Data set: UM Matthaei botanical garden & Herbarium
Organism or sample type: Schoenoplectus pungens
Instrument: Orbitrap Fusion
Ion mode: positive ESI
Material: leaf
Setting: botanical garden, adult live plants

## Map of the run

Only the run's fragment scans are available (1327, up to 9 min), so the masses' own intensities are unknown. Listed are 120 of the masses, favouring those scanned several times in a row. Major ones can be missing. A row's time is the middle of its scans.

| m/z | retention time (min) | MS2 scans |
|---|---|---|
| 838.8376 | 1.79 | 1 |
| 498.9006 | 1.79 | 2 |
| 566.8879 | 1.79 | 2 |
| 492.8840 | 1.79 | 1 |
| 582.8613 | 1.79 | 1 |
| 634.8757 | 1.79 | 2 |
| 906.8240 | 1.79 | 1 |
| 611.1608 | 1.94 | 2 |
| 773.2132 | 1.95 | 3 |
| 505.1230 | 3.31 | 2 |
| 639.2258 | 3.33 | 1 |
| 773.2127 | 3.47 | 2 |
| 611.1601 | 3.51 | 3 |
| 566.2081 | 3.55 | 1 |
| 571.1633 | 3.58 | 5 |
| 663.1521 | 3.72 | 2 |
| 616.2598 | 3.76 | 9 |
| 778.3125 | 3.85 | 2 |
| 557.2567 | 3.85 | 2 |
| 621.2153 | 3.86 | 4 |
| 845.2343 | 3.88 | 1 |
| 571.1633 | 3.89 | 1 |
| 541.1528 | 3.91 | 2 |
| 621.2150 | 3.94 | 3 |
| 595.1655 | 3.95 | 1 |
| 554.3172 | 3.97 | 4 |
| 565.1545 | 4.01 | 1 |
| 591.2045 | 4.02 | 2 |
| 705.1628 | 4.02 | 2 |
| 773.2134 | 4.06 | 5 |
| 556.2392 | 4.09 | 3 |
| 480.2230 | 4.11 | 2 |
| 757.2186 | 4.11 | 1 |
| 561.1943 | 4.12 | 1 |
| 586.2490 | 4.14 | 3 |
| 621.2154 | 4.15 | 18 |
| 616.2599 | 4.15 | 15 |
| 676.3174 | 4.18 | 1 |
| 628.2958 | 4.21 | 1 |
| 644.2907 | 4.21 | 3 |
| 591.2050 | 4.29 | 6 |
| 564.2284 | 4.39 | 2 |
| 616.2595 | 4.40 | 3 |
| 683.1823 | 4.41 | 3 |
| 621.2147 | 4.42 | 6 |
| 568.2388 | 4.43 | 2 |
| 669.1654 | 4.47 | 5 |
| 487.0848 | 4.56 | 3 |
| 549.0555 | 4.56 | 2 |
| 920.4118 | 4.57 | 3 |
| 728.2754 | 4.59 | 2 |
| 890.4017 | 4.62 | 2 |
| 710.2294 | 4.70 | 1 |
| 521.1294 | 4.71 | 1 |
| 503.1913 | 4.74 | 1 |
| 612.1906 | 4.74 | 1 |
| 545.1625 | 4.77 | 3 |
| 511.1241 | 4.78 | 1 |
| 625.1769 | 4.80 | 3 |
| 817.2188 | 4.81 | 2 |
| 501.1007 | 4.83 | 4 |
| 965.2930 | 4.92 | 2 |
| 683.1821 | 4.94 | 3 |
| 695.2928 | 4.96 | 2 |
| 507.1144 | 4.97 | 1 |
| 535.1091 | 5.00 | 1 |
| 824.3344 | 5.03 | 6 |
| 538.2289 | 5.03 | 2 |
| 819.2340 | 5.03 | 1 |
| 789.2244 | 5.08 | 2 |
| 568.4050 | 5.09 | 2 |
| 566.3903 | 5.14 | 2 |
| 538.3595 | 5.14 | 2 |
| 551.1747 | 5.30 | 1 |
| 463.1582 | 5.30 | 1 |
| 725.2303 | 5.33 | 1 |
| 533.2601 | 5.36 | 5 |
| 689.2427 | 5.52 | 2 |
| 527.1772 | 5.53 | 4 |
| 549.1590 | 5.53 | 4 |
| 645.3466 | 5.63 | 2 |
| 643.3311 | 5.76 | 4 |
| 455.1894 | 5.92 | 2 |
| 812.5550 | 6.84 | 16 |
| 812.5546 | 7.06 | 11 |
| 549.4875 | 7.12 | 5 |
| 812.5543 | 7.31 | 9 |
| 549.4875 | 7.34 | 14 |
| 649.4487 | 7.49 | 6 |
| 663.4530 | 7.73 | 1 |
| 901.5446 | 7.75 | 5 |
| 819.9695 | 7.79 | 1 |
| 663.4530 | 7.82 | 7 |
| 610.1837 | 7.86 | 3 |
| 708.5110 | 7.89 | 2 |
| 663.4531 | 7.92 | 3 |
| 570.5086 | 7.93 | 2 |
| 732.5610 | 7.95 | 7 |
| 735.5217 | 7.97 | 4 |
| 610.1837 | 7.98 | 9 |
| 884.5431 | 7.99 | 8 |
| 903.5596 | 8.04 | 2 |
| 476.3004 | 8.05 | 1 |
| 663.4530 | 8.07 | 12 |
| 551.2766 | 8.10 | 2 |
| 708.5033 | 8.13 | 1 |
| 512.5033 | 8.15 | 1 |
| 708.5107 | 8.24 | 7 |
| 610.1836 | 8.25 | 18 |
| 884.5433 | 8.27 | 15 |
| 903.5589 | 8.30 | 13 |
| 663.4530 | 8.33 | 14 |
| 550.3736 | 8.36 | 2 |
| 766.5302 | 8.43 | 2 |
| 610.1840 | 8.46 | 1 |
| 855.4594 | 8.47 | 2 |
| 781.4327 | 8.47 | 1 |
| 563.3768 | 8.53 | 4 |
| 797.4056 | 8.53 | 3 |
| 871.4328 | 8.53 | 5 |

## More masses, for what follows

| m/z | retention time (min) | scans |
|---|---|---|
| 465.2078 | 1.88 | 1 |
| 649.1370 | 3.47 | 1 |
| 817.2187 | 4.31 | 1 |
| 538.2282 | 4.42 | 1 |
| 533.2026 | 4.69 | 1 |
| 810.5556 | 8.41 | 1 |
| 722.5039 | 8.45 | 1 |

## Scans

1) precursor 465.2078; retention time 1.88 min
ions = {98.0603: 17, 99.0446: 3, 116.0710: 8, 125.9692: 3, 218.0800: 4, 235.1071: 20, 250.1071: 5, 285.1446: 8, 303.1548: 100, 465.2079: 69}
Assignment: Tentatively COC1=C(NC(CCC(N)=O)COC2OC(CO)C(O)C(O)C2O)CC(O)(CO)CC1=O or a related isomer (C19H32N2O11, [M+H]+). Confidence 0.51.
Peaks:
  465.2079: C19H33N2O11+ (precursor)
  303.1548: C13H23N2O6+
  285.1446: C13H21N2O5+
  250.1071: C13H16NO4+
  235.1071: C12H15N2O3+
  116.0710: C5H10NO2+
  98.0603: C5H8NO+
Structure candidates for C19H32N2O11 [M+H]+, most likely first:
  COC1=C(NC(CCC(N)=O)COC2OC(CO)C(O)C(O)C2O)CC(O)(CO)CC1=O 38%
  COC1=C(NC(CCC(N)=O)COC2C(CO)OC(O)C(O)C2O)CC(O)(CO)CC1=O 18%
  COC1=C(NC(CO)CCC(N)=O)CC(CO)(OC2C(CO)OC(O)C(O)C2O)CC1=O 3%
  none of these 41%

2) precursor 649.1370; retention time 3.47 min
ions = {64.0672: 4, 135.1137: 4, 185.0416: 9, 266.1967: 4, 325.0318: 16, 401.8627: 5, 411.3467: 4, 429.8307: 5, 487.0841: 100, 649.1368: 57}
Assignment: Tentatively q-Gal-glu, O=c1c(OC2OC(CO)C(O)C(O)C2O)c(-c2ccc(O)c(O)c2)oc2cc(OC3OC(CO)C(O)C(O)C3O)cc(O)c12 or a related isomer (C27H30O17, [M+Na]+). Confidence 0.52.
Peaks:
  649.1368: C27H30NaO17+ (precursor)
  487.0841: C21H20NaO12+
  325.0318: C15H10NaO7+
  185.0416: C6H10NaO5+

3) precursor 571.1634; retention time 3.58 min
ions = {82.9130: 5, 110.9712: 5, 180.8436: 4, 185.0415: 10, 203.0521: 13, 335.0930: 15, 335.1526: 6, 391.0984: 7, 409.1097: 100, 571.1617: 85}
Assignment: [M+Na]+ of C23H32O15; probably Sibiricose A6, COc1cc(C=CC(=O)OC2C(O)C(CO)OC2(CO)OC2OC(CO)C(O)C(O)C2O)cc(OC)c1O or a near isomer. Confidence 0.77.
Peaks:
  571.1617: C23H32NaO15+ (precursor)
  409.1097: C17H22NaO10+
  391.0984: C17H20NaO9+
  335.0930: C20H15O5+
  203.0521: C6H12NaO6+
  185.0415: C6H10NaO5+

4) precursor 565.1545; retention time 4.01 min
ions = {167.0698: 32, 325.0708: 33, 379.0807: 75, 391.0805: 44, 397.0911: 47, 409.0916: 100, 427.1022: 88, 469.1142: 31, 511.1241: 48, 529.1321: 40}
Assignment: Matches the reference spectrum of Isoschaftoside. Formula C26H28O14, ion [M+H]+, structure O=c1cc(-c2ccc(O)cc2)oc2c(C3OC(CO)C(O)C(O)C3O)c(O)c(C3OCC(O)C(O)C3O)c(O)c12. The isomer Schaftoside (O=c1cc(-c2ccc(O)cc2)oc2c(C3OCC(O)C(O)C3O)c(O)c(C3OC(CO)C(O)C(O)C3O)c(O)c12) fits about as well.
Peaks:
  529.1321: C26H25O12+ (loss of 2 H2O)
  511.1241: C26H23O11+ (loss of 3 H2O)
  469.1142: C24H21O10+
  427.1022: C22H19O9+
  397.0911: C21H17O8+
  325.0708: C18H13O6+

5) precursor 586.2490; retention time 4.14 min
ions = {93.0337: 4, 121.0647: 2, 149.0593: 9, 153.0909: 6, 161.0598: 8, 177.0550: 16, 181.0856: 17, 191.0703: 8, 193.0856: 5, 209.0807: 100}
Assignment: Tentatively Citrusin B, COc1cc(C(O)C(CO)Oc2c(OC)cc(C=CCO)cc2OC)ccc1OC1OC(CO)C(O)C(O)C1O or a related isomer (C27H36O13, [M+NH4]+). Confidence 0.52.
Peaks:
  209.0807: C11H13O4+
  193.0856: C11H13O3+
  191.0703: C11H11O3+
  181.0856: C10H13O3+
  177.0550: C10H9O3+
  161.0598: C10H9O2+
  153.0909: C9H13O2+
  149.0593: C9H9O2+
Structure candidates for C27H36O13 [M+NH4]+, most likely first:
  Citrusin B, COc1cc(C(O)C(CO)Oc2c(OC)cc(C=CCO)cc2OC)ccc1OC1OC(CO)C(O)C(O)C1O 30%
  Guaiacylglycerol beta-sinapyl ether 7-O-glucoside, COc1cc(C(OC2OC(CO)C(O)C(O)C2O)C(CO)Oc2c(OC)cc(C=CCO)cc2OC)ccc1O 11%
  COc1cc(C(O)C(CO)Oc2c(OC)cc(C=CCOC3OC(CO)C(O)C(O)C3O)cc2OC)ccc1O 3%
  none of these 56%

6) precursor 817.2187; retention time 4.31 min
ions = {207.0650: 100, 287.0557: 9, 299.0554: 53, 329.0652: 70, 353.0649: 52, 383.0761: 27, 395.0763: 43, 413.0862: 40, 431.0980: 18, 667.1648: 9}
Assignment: Tentatively 7-O-(6-sinapoylglucosyl)isoorientin, COc1cc(C=CC(=O)OCC2OC(Oc3cc4oc(-c5ccc(O)c(O)c5)cc(=O)c4c(O)c3C3OC(CO)C(O)C(O)C3O)C(O)C(O)C2O)cc(OC)c1O or a related isomer (C38H40O20, [M+H]+). Confidence 0.52.
Peaks:
  667.1648: C33H31O15+
  431.0980: C21H19O10+
  413.0862: C21H17O9+
  395.0763: C21H15O8+
  383.0761: C20H15O8+
  353.0649: C19H13O7+
  329.0652: C17H13O7+
  299.0554: C16H11O6+
  287.0557: C15H11O6+
  207.0650: C11H11O4+
Structure candidates for C38H40O20 [M+H]+, most likely first:
  7-O-(6-sinapoylglucosyl)isoorientin, COc1cc(C=CC(=O)OCC2OC(Oc3cc4oc(-c5ccc(O)c(O)c5)cc(=O)c4c(O)c3C3OC(CO)C(O)C(O)C3O)C(O)C(O)C2O)cc(OC)c1O 27%
  none of these 73%

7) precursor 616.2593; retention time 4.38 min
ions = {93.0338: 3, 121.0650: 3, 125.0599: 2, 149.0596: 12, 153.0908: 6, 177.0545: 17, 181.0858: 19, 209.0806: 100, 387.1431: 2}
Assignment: Tentatively COc1cc(C=CCO)cc(OC)c1OC(CO)C(O)c1cc(OC)c(OC2OC(CO)C(O)C(O)C2O)c(OC)c1 or a related isomer (C28H38O14, [M+NH4]+). Confidence 0.52.
Peaks:
  209.0806: C11H13O4+
  181.0858: C10H13O3+
  177.0545: C10H9O3+
  153.0908: C9H13O2+
  149.0596: C9H9O2+
Structure candidates for C28H38O14 [M+NH4]+, most likely first:
  COc1cc(C=CCO)cc(OC)c1OC(CO)C(O)c1cc(OC)c(OC2OC(CO)C(O)C(O)C2O)c(OC)c1 11%
  COc1cc(C(O)C(COC2OC(CO)C(O)C(O)C2O)Oc2c(OC)cc(C=CCO)cc2OC)cc(OC)c1O 9%
  COc1cc(C(O)C(CO)Oc2c(OC)cc(C=CCOC3OC(CO)C(O)C(O)C3O)cc2OC)cc(OC)c1O 4%
  COc1cc(C(O)C(COC2C(O)OC(CO)C(O)C2O)Oc2c(OC)cc(C=CCO)cc2OC)cc(OC)c1O 3%
  none of these 73%

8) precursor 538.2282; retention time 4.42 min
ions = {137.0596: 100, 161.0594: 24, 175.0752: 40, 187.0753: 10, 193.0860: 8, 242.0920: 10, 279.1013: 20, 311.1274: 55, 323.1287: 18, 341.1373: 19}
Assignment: Formula C26H32O11, ion [M+NH4]+. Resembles Dehydrodiconiferyl alcohol 4-O-beta-D-glucopyranoside (COc1cc(C2Oc3c(OC)cc(C=CCO)cc3C2CO)ccc1OC1OC(CO)C(O)C(O)C1O) but not peak for peak; possibly an isomer.
Peaks:
  341.1373: C20H21O5+
  311.1274: C19H19O4+
  279.1013: C18H15O3+
  193.0860: C11H13O3+
  187.0753: C12H11O2+
  175.0752: C11H11O2+
  161.0594: C10H9O2+
  137.0596: C8H9O2+

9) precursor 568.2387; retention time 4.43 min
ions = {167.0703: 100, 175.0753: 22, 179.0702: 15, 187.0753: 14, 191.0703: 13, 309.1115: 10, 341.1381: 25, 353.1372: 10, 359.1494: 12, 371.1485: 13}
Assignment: Tentatively Scorzonoside, COc1cc(C2Oc3c(OC)cc(C=CCO)cc3C2CO)cc(OC)c1OC1OC(CO)C(O)C(O)C1O or a related isomer (C27H34O12, [M+NH4]+). Confidence 0.52. Likely class: 2-arylbenzofuran flavonoids.
Peaks:
  371.1485: C21H23O6+
  359.1494: C20H23O6+
  341.1381: C20H21O5+
  309.1115: C19H17O4+
  191.0703: C11H11O3+
  187.0753: C12H11O2+
  179.0702: C10H11O3+
  175.0753: C11H11O2+
  167.0703: C9H11O3+
Structure candidates for C27H34O12 [M+NH4]+, most likely first:
  Scorzonoside, COc1cc(C2Oc3c(OC)cc(C=CCO)cc3C2CO)cc(OC)c1OC1OC(CO)C(O)C(O)C1O 13%
  COc1cc(C2Oc3c(OC)cc(C=CCO)cc3C2COC2OC(CO)C(O)C(O)C2O)cc(OC)c1O 4%
  none of these 83%

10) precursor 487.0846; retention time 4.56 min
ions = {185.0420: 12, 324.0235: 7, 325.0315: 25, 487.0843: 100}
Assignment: Tentatively Hyperoside, O=c1c(OC2OC(CO)C(O)C(O)C2O)c(-c2ccc(O)c(O)c2)oc2cc(O)cc(O)c12 or a related isomer (C21H20O12, [M+Na]+). Confidence 0.65.
Peaks:
  487.0843: C21H20NaO12+ (precursor)
  325.0315: C15H10NaO7+
  324.0235: C15H9NaO7+•
  185.0420: C6H10NaO5+

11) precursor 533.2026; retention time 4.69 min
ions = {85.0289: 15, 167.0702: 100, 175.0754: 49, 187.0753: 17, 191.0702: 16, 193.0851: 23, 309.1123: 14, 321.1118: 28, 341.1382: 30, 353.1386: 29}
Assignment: Tentatively COc1cc(C2Oc3c(OC)cc(C=CCO)cc3C2COC2OC(CO)C(O)C(O)C2O)cc(OC)c1O or a related isomer (C27H34O12, [M+H-H2O]+). Confidence 0.52.
Peaks:
  353.1386: C21H21O5+
  341.1382: C20H21O5+
  321.1118: C20H17O4+
  309.1123: C19H17O4+
  193.0851: C11H13O3+
  191.0702: C11H11O3+
  187.0753: C12H11O2+
  175.0754: C11H11O2+
  167.0702: C9H11O3+
  85.0289: C4H5O2+

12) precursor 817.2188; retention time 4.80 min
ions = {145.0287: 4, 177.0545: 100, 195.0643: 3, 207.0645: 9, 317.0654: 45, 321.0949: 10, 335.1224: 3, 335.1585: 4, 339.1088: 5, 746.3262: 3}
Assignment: Tentatively COc1cc(C=CC(=O)OCC2OC(OC3C(Oc4c(-c5ccc(O)c(OC)c5)oc5cc(O)cc(O)c5c4=O)OC(CO)C(O)C3O)C(O)C(O)C2O)ccc1O or a related isomer (C38H40O20, [M+H]+). Confidence 0.53.
Peaks:
  339.1088: C16H19O8+
  317.0654: C16H13O7+
  207.0645: C11H11O4+
  177.0545: C10H9O3+
Structure candidates for C38H40O20 [M+H]+, most likely first:
  COc1cc(C=CC(=O)OCC2OC(OC3C(Oc4c(-c5ccc(O)c(OC)c5)oc5cc(O)cc(O)c5c4=O)OC(CO)C(O)C3O)C(O)C(O)C2O)ccc1O 17%
  COc1cc(C=CC(=O)OCC2OC(Oc3c(-c4ccc(O)c(OC)c4)oc4cc(O)cc(O)c4c3=O)C(OC3OC(CO)C(O)C(O)C3O)C(O)C2O)ccc1O (in silico) 3%
  COc1cc(C=CC(=O)OCC2OC(Oc3c(-c4ccc(O)c(OC)c4)oc4cc(OC5OC(CO)C(O)C(O)C5O)cc(O)c4c3=O)C(O)C(O)C2O)ccc1O (in silico) 3%
  none of these 77%

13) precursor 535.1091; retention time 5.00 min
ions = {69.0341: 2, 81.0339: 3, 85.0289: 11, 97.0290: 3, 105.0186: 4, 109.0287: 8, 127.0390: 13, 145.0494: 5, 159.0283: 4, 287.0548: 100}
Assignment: [M+H]+ of C24H22O14; probably UNII-Y21Y84KXUM, O=C(O)CC(=O)OCC1OC(Oc2c(-c3ccc(O)cc3)oc3cc(O)cc(O)c3c2=O)C(O)C(O)C1O or a near isomer. Confidence 0.76. Likely class: Flavonoids.
Peaks:
  287.0548: C15H11O6+
  159.0283: C6H7O5+
  145.0494: C6H9O4+
  127.0390: C6H7O3+
  109.0287: C6H5O2+
  85.0289: C4H5O2+

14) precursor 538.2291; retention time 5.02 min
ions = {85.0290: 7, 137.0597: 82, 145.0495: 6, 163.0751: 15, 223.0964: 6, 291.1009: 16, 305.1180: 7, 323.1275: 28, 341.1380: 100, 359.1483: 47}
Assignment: Tentatively Matairesinoside, COc1cc(CC2COC(=O)C2Cc2ccc(OC3OC(CO)C(O)C(O)C3O)c(OC)c2)ccc1O or a related isomer (C26H32O11, [M+NH4]+). Confidence 0.53. Likely class: Lignan glycosides.
Peaks:
  359.1483: C20H23O6+
  341.1380: C20H21O5+
  291.1009: C19H15O3+
  223.0964: C12H15O4+
  163.0751: C10H11O2+
  145.0495: C6H9O4+
  137.0597: C8H9O2+
  85.0290: C4H5O2+

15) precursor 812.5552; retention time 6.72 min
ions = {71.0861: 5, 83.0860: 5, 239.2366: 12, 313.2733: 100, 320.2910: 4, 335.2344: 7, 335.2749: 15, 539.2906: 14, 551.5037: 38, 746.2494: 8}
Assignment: The fragments point to sulfoquinovosyldiacylglycerol: SQDG 16:0_16:0, C41H78O12S, [M+NH4]+. Branching and the place of the chain on the backbone are not determined.
Peaks:
  551.5037: C35H67O4+
  539.2906: C25H47O10S+
  335.2749: C25H35+
  313.2733: C19H37O3+
  239.2366: C16H31O+
  83.0860: C6H11+
  71.0861: C5H11+

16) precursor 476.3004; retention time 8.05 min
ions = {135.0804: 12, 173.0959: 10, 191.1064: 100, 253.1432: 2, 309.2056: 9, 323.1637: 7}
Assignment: [M+NH4]+ of C27H38O6, probably CCCCOCCOCC(O)COc1ccc(C(C)(C)c2ccc(OCC3CO3)cc2)cc1. Confidence 0.78.
Peaks:
  309.2056: C18H29O4+ (*C(C)(C)c1ccc(OCC(O)COCCOCCCC)cc1)
  191.1064: C12H15O2+ (*C(C)(C)c1ccc(OCC2CO2)cc1)
  173.0959: C12H13O+
  135.0804: C9H11O+
Structure candidates for C27H38O6 [M+NH4]+, most likely first:
  CCCCOCCOCC(O)COc1ccc(C(C)(C)c2ccc(OCC3CO3)cc2)cc1 78%
  none of these 22%

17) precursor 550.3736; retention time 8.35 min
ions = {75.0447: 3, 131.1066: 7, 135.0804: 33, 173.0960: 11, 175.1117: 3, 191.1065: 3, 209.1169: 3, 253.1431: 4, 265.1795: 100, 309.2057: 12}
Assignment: [M+NH4]+ of C31H48O7; best candidate, uncertain: CCCCOCCOCC(O)COc1ccc(C(C)(C)c2ccc(OCC(O)COCCCC)cc2)cc1. Confidence 0.65. Likely class: Benzene and substituted derivatives.
Peaks:
  309.2057: C18H29O4+
  265.1795: C16H25O3+
  253.1431: C14H21O4+
  173.0960: C12H13O+
  135.0804: C9H11O+
  131.1066: C7H15O2+
Structure candidates for C31H48O7 [M+NH4]+, most likely first:
  CCCCOCCOCC(O)COc1ccc(C(C)(C)c2ccc(OCC(O)COCCCC)cc2)cc1 65%
  CC(C)COCCOCC(O)COc1ccc(C(C)(C)c2ccc(OCC(O)COCC(C)C)cc2)cc1 (in silico) 3%
  none of these 32%

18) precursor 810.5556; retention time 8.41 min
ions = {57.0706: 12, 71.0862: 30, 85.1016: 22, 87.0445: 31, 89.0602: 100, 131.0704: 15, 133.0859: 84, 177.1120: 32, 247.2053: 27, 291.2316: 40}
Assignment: Tentatively CCCCCCCCCc1ccc(OCCOCCOCCOCCOCCOCCOCCOCCOCCOCCOCCOCCOCCO)cc1 or a related isomer (C41H76O14, [M+NH4]+). Confidence 0.52.
Peaks:
  291.2316: C19H31O2+
  247.2053: C17H27O+
  177.1120: C8H17O4+
  133.0859: C6H13O3+
  131.0704: C6H11O3+
  89.0602: C4H9O2+
  87.0445: C4H7O2+
  85.1016: C6H13+
  71.0862: C5H11+
  57.0706: C4H9+
Structure candidates for C41H76O14 [M+NH4]+, most likely first:
  CCCCCCCCCc1ccc(OCCOCCOCCOCCOCCOCCOCCOCCOCCOCCOCCOCCOCCO)cc1 23%
  CCCCCCC(C)(C)c1ccc(OCCOCCOCCOCCOCCOCCOCCOCCOCCOCCOCCOCCOCCO)cc1 5%
  CCC(C)CCC(CC)c1ccc(OCCOCCOCCOCCOCCOCCOCCOCCOCCOCCOCCOCCOCCO)cc1 5%
  CCCCCC(C)(CC)c1ccc(OCCOCCOCCOCCOCCOCCOCCOCCOCCOCCOCCOCCOCCO)cc1 3%
  none of these 64%

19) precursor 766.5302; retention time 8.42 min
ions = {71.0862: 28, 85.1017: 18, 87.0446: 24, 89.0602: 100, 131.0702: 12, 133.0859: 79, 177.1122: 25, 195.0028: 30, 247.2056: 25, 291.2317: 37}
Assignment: Tentatively CCCCCCCCCc1ccc(OCCOCCOCCOCCOCCOCCOCCOCCOCCOCCOCCOCCO)cc1 or a related isomer (C39H72O13, [M+NH4]+). Confidence 0.52.
Peaks:
  291.2317: C19H31O2+
  247.2056: C17H27O+
  177.1122: C8H17O4+
  133.0859: C6H13O3+
  131.0702: C6H11O3+
  89.0602: C4H9O2+
  87.0446: C4H7O2+
  85.1017: C6H13+
  71.0862: C5H11+
Structure candidates for C39H72O13 [M+NH4]+, most likely first:
  CCCCCCCCCc1ccc(OCCOCCOCCOCCOCCOCCOCCOCCOCCOCCOCCOCCO)cc1 33%
  CCCCCCC(C)(C)c1ccc(OCCOCCOCCOCCOCCOCCOCCOCCOCCOCCOCCOCCO)cc1 4%
  none of these 63%

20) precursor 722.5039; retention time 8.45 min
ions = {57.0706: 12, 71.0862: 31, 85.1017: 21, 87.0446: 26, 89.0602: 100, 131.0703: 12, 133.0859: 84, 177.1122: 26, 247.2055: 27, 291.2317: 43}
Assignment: Tentatively CCCCCCCCCc1ccc(OCCOCCOCCOCCOCCOCCOCCOCCOCCOCCOCCO)cc1 or a related isomer (C37H68O12, [M+NH4]+). Confidence 0.52.
Peaks:
  291.2317: C19H31O2+
  247.2055: C17H27O+
  177.1122: C8H17O4+
  133.0859: C6H13O3+
  131.0703: C6H11O3+
  89.0602: C4H9O2+
  87.0446: C4H7O2+
  85.1017: C6H13+
  71.0862: C5H11+
  57.0706: C4H9+
Structure candidates for C37H68O12 [M+NH4]+, most likely first:
  CCCCCCCCCc1ccc(OCCOCCOCCOCCOCCOCCOCCOCCOCCOCCOCCO)cc1 37%
  CCCCCCC(C)(C)c1ccc(OCCOCCOCCOCCOCCOCCOCCOCCOCCOCCOCCO)cc1 11%
  CCC(C)CCC(CC)c1ccc(OCCOCCOCCOCCOCCOCCOCCOCCOCCOCCOCCO)cc1 6%
  none of these 46%

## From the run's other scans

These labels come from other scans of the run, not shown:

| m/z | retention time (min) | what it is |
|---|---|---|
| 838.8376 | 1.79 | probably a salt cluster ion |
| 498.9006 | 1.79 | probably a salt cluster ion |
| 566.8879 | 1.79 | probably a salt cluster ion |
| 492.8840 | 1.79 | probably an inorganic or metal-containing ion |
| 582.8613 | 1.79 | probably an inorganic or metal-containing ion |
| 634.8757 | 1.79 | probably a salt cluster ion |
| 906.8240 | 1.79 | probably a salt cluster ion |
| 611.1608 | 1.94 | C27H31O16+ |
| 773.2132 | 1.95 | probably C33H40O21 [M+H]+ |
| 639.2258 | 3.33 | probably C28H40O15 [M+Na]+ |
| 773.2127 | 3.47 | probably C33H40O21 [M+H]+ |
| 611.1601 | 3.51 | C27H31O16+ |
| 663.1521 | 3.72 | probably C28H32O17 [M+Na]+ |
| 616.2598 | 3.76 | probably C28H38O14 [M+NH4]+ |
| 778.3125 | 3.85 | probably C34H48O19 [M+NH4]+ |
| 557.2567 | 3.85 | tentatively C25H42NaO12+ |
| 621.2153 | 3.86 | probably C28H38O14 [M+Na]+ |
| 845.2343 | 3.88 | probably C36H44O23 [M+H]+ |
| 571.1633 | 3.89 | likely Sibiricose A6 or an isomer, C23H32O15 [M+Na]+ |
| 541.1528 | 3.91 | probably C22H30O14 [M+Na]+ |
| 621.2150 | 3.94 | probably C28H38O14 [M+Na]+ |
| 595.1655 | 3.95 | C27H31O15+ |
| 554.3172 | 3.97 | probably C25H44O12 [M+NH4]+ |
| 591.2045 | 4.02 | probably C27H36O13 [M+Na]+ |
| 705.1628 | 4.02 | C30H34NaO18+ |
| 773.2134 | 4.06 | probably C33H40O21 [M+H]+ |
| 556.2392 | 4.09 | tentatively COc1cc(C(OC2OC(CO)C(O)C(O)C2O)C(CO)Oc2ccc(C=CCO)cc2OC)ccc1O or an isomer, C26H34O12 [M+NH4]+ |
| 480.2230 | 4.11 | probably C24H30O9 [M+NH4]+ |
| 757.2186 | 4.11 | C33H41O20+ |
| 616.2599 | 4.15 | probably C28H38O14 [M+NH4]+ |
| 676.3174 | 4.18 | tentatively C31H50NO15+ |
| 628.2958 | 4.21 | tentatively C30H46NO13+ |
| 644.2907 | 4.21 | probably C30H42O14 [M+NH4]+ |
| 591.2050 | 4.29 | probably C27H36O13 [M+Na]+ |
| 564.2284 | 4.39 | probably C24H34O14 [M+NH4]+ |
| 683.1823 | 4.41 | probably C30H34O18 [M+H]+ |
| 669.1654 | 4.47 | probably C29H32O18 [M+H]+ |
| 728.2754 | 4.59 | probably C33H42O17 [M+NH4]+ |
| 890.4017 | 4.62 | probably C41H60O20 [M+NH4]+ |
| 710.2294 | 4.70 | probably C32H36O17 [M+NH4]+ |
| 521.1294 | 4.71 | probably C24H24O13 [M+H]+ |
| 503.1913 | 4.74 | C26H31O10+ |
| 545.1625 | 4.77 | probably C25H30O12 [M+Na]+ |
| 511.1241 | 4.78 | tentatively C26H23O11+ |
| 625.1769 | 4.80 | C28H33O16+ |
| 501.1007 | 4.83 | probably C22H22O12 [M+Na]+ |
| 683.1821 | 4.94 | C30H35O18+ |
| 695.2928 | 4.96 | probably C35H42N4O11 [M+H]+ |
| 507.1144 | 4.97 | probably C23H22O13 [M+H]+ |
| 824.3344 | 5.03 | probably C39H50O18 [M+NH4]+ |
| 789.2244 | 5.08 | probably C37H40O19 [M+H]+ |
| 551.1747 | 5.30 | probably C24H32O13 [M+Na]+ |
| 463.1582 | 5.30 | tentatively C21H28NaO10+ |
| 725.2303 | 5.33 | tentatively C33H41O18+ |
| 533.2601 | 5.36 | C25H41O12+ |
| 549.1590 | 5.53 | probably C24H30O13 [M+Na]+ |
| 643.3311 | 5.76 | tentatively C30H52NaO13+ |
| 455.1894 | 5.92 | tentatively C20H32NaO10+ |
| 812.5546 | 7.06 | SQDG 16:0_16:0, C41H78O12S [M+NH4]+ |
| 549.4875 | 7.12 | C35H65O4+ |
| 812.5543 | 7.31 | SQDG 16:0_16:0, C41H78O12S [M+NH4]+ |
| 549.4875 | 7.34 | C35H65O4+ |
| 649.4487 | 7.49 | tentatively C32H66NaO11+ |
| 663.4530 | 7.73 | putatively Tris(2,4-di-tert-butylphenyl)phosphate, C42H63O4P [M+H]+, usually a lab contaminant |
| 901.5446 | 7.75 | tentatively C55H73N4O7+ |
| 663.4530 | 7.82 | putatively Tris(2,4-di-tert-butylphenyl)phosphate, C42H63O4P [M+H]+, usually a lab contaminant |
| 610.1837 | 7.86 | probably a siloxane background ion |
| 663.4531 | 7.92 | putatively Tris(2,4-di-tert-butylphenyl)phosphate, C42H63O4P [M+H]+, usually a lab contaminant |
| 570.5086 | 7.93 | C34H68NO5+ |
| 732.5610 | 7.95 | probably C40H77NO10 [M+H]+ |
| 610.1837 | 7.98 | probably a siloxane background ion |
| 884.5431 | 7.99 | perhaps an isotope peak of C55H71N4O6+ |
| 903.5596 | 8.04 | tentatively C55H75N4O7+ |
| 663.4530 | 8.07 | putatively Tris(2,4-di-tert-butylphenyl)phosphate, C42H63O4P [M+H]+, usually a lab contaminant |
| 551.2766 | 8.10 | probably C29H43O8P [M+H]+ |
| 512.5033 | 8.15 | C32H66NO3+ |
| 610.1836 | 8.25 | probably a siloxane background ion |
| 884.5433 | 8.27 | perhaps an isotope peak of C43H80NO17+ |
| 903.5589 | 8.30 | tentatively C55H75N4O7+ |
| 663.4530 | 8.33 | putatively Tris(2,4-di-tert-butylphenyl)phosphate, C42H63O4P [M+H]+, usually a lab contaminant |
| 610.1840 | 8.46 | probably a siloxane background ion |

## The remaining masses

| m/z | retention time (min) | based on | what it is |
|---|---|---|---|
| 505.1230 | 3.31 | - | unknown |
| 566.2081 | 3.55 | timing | probably [M+NH4]+ of the molecule that gives 571.1633 (likely Sibiricose A6 or an isomer) |
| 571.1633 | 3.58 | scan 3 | likely Sibiricose A6 or an isomer, C23H32O15 [M+Na]+ |
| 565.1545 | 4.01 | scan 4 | putatively Isoschaftoside or an isomer, C26H28O14 [M+H]+ |
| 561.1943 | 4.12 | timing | probably [M+Na]+ of the molecule that gives 556.2392 (C26H34O12) |
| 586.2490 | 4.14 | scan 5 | tentatively Citrusin B or an isomer, C27H36O13 [M+NH4]+ |
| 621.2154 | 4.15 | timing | probably [M+Na]+ of the molecule that gives 616.2599 (C28H38O14) |
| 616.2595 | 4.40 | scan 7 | tentatively COc1cc(C=CCO)cc(OC)c1OC(CO)C(O)c1cc(OC)c(OC2OC(CO)C(O)C(O)C2O)c(OC)c1 or an isomer, C28H38O14 [M+NH4]+ |
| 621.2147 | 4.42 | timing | probably [M+Na]+ of the molecule that gives 616.2595 (C28H38O14) |
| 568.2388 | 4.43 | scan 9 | tentatively Scorzonoside or an isomer, C27H34O12 [M+NH4]+ |
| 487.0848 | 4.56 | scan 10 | tentatively Hyperoside or an isomer, C21H20O12 [M+Na]+ |
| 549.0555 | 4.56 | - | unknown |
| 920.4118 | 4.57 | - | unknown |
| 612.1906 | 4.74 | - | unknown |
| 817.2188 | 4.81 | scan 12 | tentatively COc1cc(C=CC(=O)OCC2OC(OC3C(Oc4c(-c5ccc(O)c(OC)c5)oc5cc(O)cc(O)c5c4=O)OC(CO)C(O)C3O)C(O)C(O)C2O)ccc1O or an isomer, C38H40O20 [M+H]+ |
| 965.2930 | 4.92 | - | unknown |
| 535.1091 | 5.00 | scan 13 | likely UNII-Y21Y84KXUM or an isomer, C24H22O14 [M+H]+ |
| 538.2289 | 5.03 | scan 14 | tentatively Matairesinoside or an isomer, C26H32O11 [M+NH4]+ |
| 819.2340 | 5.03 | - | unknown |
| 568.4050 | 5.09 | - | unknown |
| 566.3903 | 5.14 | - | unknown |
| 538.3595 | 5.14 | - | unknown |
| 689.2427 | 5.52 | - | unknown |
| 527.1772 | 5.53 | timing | probably [M+H]+ of the molecule that gives 549.1590 (C24H30O13) |
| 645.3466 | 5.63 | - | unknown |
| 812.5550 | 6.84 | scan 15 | SQDG 16:0_16:0, C41H78O12S [M+NH4]+ |
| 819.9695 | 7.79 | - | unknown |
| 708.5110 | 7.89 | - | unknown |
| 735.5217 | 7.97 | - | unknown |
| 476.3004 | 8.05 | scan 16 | likely CCCCOCCOCC(O)COc1ccc(C(C)(C)c2ccc(OCC3CO3)cc2)cc1, C27H38O6 [M+NH4]+, usually a lab contaminant |
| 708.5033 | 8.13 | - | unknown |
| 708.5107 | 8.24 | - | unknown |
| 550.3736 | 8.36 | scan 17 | tentatively CCCCOCCOCC(O)COc1ccc(C(C)(C)c2ccc(OCC(O)COCCCC)cc2)cc1, C31H48O7 [M+NH4]+, usually a lab contaminant |
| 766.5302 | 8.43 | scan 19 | tentatively CCCCCCCCCc1ccc(OCCOCCOCCOCCOCCOCCOCCOCCOCCOCCOCCOCCO)cc1 or an isomer, C39H72O13 [M+NH4]+, usually a lab contaminant |
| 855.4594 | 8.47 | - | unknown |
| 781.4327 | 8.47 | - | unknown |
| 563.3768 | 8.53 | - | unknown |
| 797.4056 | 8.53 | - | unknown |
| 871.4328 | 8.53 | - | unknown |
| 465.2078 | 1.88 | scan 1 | tentatively COC1=C(NC(CCC(N)=O)COC2OC(CO)C(O)C(O)C2O)CC(O)(CO)CC1=O or an isomer, C19H32N2O11 [M+H]+ |
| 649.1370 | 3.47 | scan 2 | tentatively q-Gal-glu or an isomer, C27H30O17 [M+Na]+ |
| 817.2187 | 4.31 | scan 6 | tentatively 7-O-(6-sinapoylglucosyl)isoorientin or an isomer, C38H40O20 [M+H]+ |
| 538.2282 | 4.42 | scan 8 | tentatively Dehydrodiconiferyl alcohol 4-O-beta-D-glucopyranoside or an isomer, C26H32O11 [M+NH4]+ |
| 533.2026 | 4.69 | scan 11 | tentatively COc1cc(C2Oc3c(OC)cc(C=CCO)cc3C2COC2OC(CO)C(O)C(O)C2O)cc(OC)c1O or an isomer, C27H34O12 [M+H-H2O]+ |
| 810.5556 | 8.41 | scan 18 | tentatively CCCCCCCCCc1ccc(OCCOCCOCCOCCOCCOCCOCCOCCOCCOCCOCCOCCOCCO)cc1 or an isomer, C41H76O14 [M+NH4]+, usually a lab contaminant |
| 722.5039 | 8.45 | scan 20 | tentatively CCCCCCCCCc1ccc(OCCOCCOCCOCCOCCOCCOCCOCCOCCOCCOCCO)cc1 or an isomer, C37H68O12 [M+NH4]+, usually a lab contaminant |

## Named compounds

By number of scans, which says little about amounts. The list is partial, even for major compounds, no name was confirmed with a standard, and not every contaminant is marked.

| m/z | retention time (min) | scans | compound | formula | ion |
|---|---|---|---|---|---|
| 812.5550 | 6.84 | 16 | SQDG 16:0_16:0 | C41H78O12S | [M+NH4]+ |
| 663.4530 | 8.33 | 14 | putatively Tris(2,4-di-tert-butylphenyl)phosphate, usually a lab contaminant | C42H63O4P | [M+H]+ |
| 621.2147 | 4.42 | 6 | tentatively COc1cc(C=CCO)cc(OC)c1OC(CO)C(O)c1cc(OC)c(OC2OC(CO)C(O)C(O)C2O)c(OC)c1 or an isomer | C28H38O14 | probably [M+Na]+ |
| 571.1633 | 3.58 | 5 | likely Sibiricose A6 or an isomer | C23H32O15 | [M+Na]+ |
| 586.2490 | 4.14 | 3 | tentatively Citrusin B or an isomer | C27H36O13 | [M+NH4]+ |
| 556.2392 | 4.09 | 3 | tentatively COc1cc(C(OC2OC(CO)C(O)C(O)C2O)C(CO)Oc2ccc(C=CCO)cc2OC)ccc1O or an isomer | C26H34O12 | [M+NH4]+ |
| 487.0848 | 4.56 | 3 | tentatively Hyperoside or an isomer | C21H20O12 | [M+Na]+ |
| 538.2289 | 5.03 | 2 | tentatively Matairesinoside or an isomer | C26H32O11 | [M+NH4]+ |
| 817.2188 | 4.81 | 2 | tentatively COc1cc(C=CC(=O)OCC2OC(OC3C(Oc4c(-c5ccc(O)c(OC)c5)oc5cc(O)cc(O)c5c4=O)OC(CO)C(O)C3O)C(O)C(O)C2O)ccc1O or an isomer | C38H40O20 | [M+H]+ |
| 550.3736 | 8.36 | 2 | tentatively CCCCOCCOCC(O)COc1ccc(C(C)(C)c2ccc(OCC(O)COCCCC)cc2)cc1, usually a lab contaminant | C31H48O7 | [M+NH4]+ |
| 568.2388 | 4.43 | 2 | tentatively Scorzonoside or an isomer | C27H34O12 | [M+NH4]+ |
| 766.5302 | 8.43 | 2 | tentatively CCCCCCCCCc1ccc(OCCOCCOCCOCCOCCOCCOCCOCCOCCOCCOCCOCCO)cc1 or an isomer, usually a lab contaminant | C39H72O13 | [M+NH4]+ |
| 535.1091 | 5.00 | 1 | likely UNII-Y21Y84KXUM or an isomer | C24H22O14 | [M+H]+ |
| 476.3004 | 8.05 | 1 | likely CCCCOCCOCC(O)COc1ccc(C(C)(C)c2ccc(OCC3CO3)cc2)cc1, usually a lab contaminant | C27H38O6 | [M+NH4]+ |
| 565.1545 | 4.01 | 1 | putatively Isoschaftoside or an isomer | C26H28O14 | [M+H]+ |
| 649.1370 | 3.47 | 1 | tentatively q-Gal-glu or an isomer | C27H30O17 | [M+Na]+ |
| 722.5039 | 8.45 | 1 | tentatively CCCCCCCCCc1ccc(OCCOCCOCCOCCOCCOCCOCCOCCOCCOCCOCCO)cc1 or an isomer, usually a lab contaminant | C37H68O12 | [M+NH4]+ |
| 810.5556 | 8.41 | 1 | tentatively CCCCCCCCCc1ccc(OCCOCCOCCOCCOCCOCCOCCOCCOCCOCCOCCOCCOCCO)cc1 or an isomer, usually a lab contaminant | C41H76O14 | [M+NH4]+ |
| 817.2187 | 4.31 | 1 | tentatively 7-O-(6-sinapoylglucosyl)isoorientin or an isomer | C38H40O20 | [M+H]+ |
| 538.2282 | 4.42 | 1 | tentatively Dehydrodiconiferyl alcohol 4-O-beta-D-glucopyranoside or an isomer | C26H32O11 | [M+NH4]+ |
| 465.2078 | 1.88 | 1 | tentatively COC1=C(NC(CCC(N)=O)COC2OC(CO)C(O)C(O)C2O)CC(O)(CO)CC1=O or an isomer | C19H32N2O11 | [M+H]+ |
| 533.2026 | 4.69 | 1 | tentatively COc1cc(C2Oc3c(OC)cc(C=CCO)cc3C2COC2OC(CO)C(O)C(O)C2O)cc(OC)c1O or an isomer | C27H34O12 | [M+H-H2O]+ |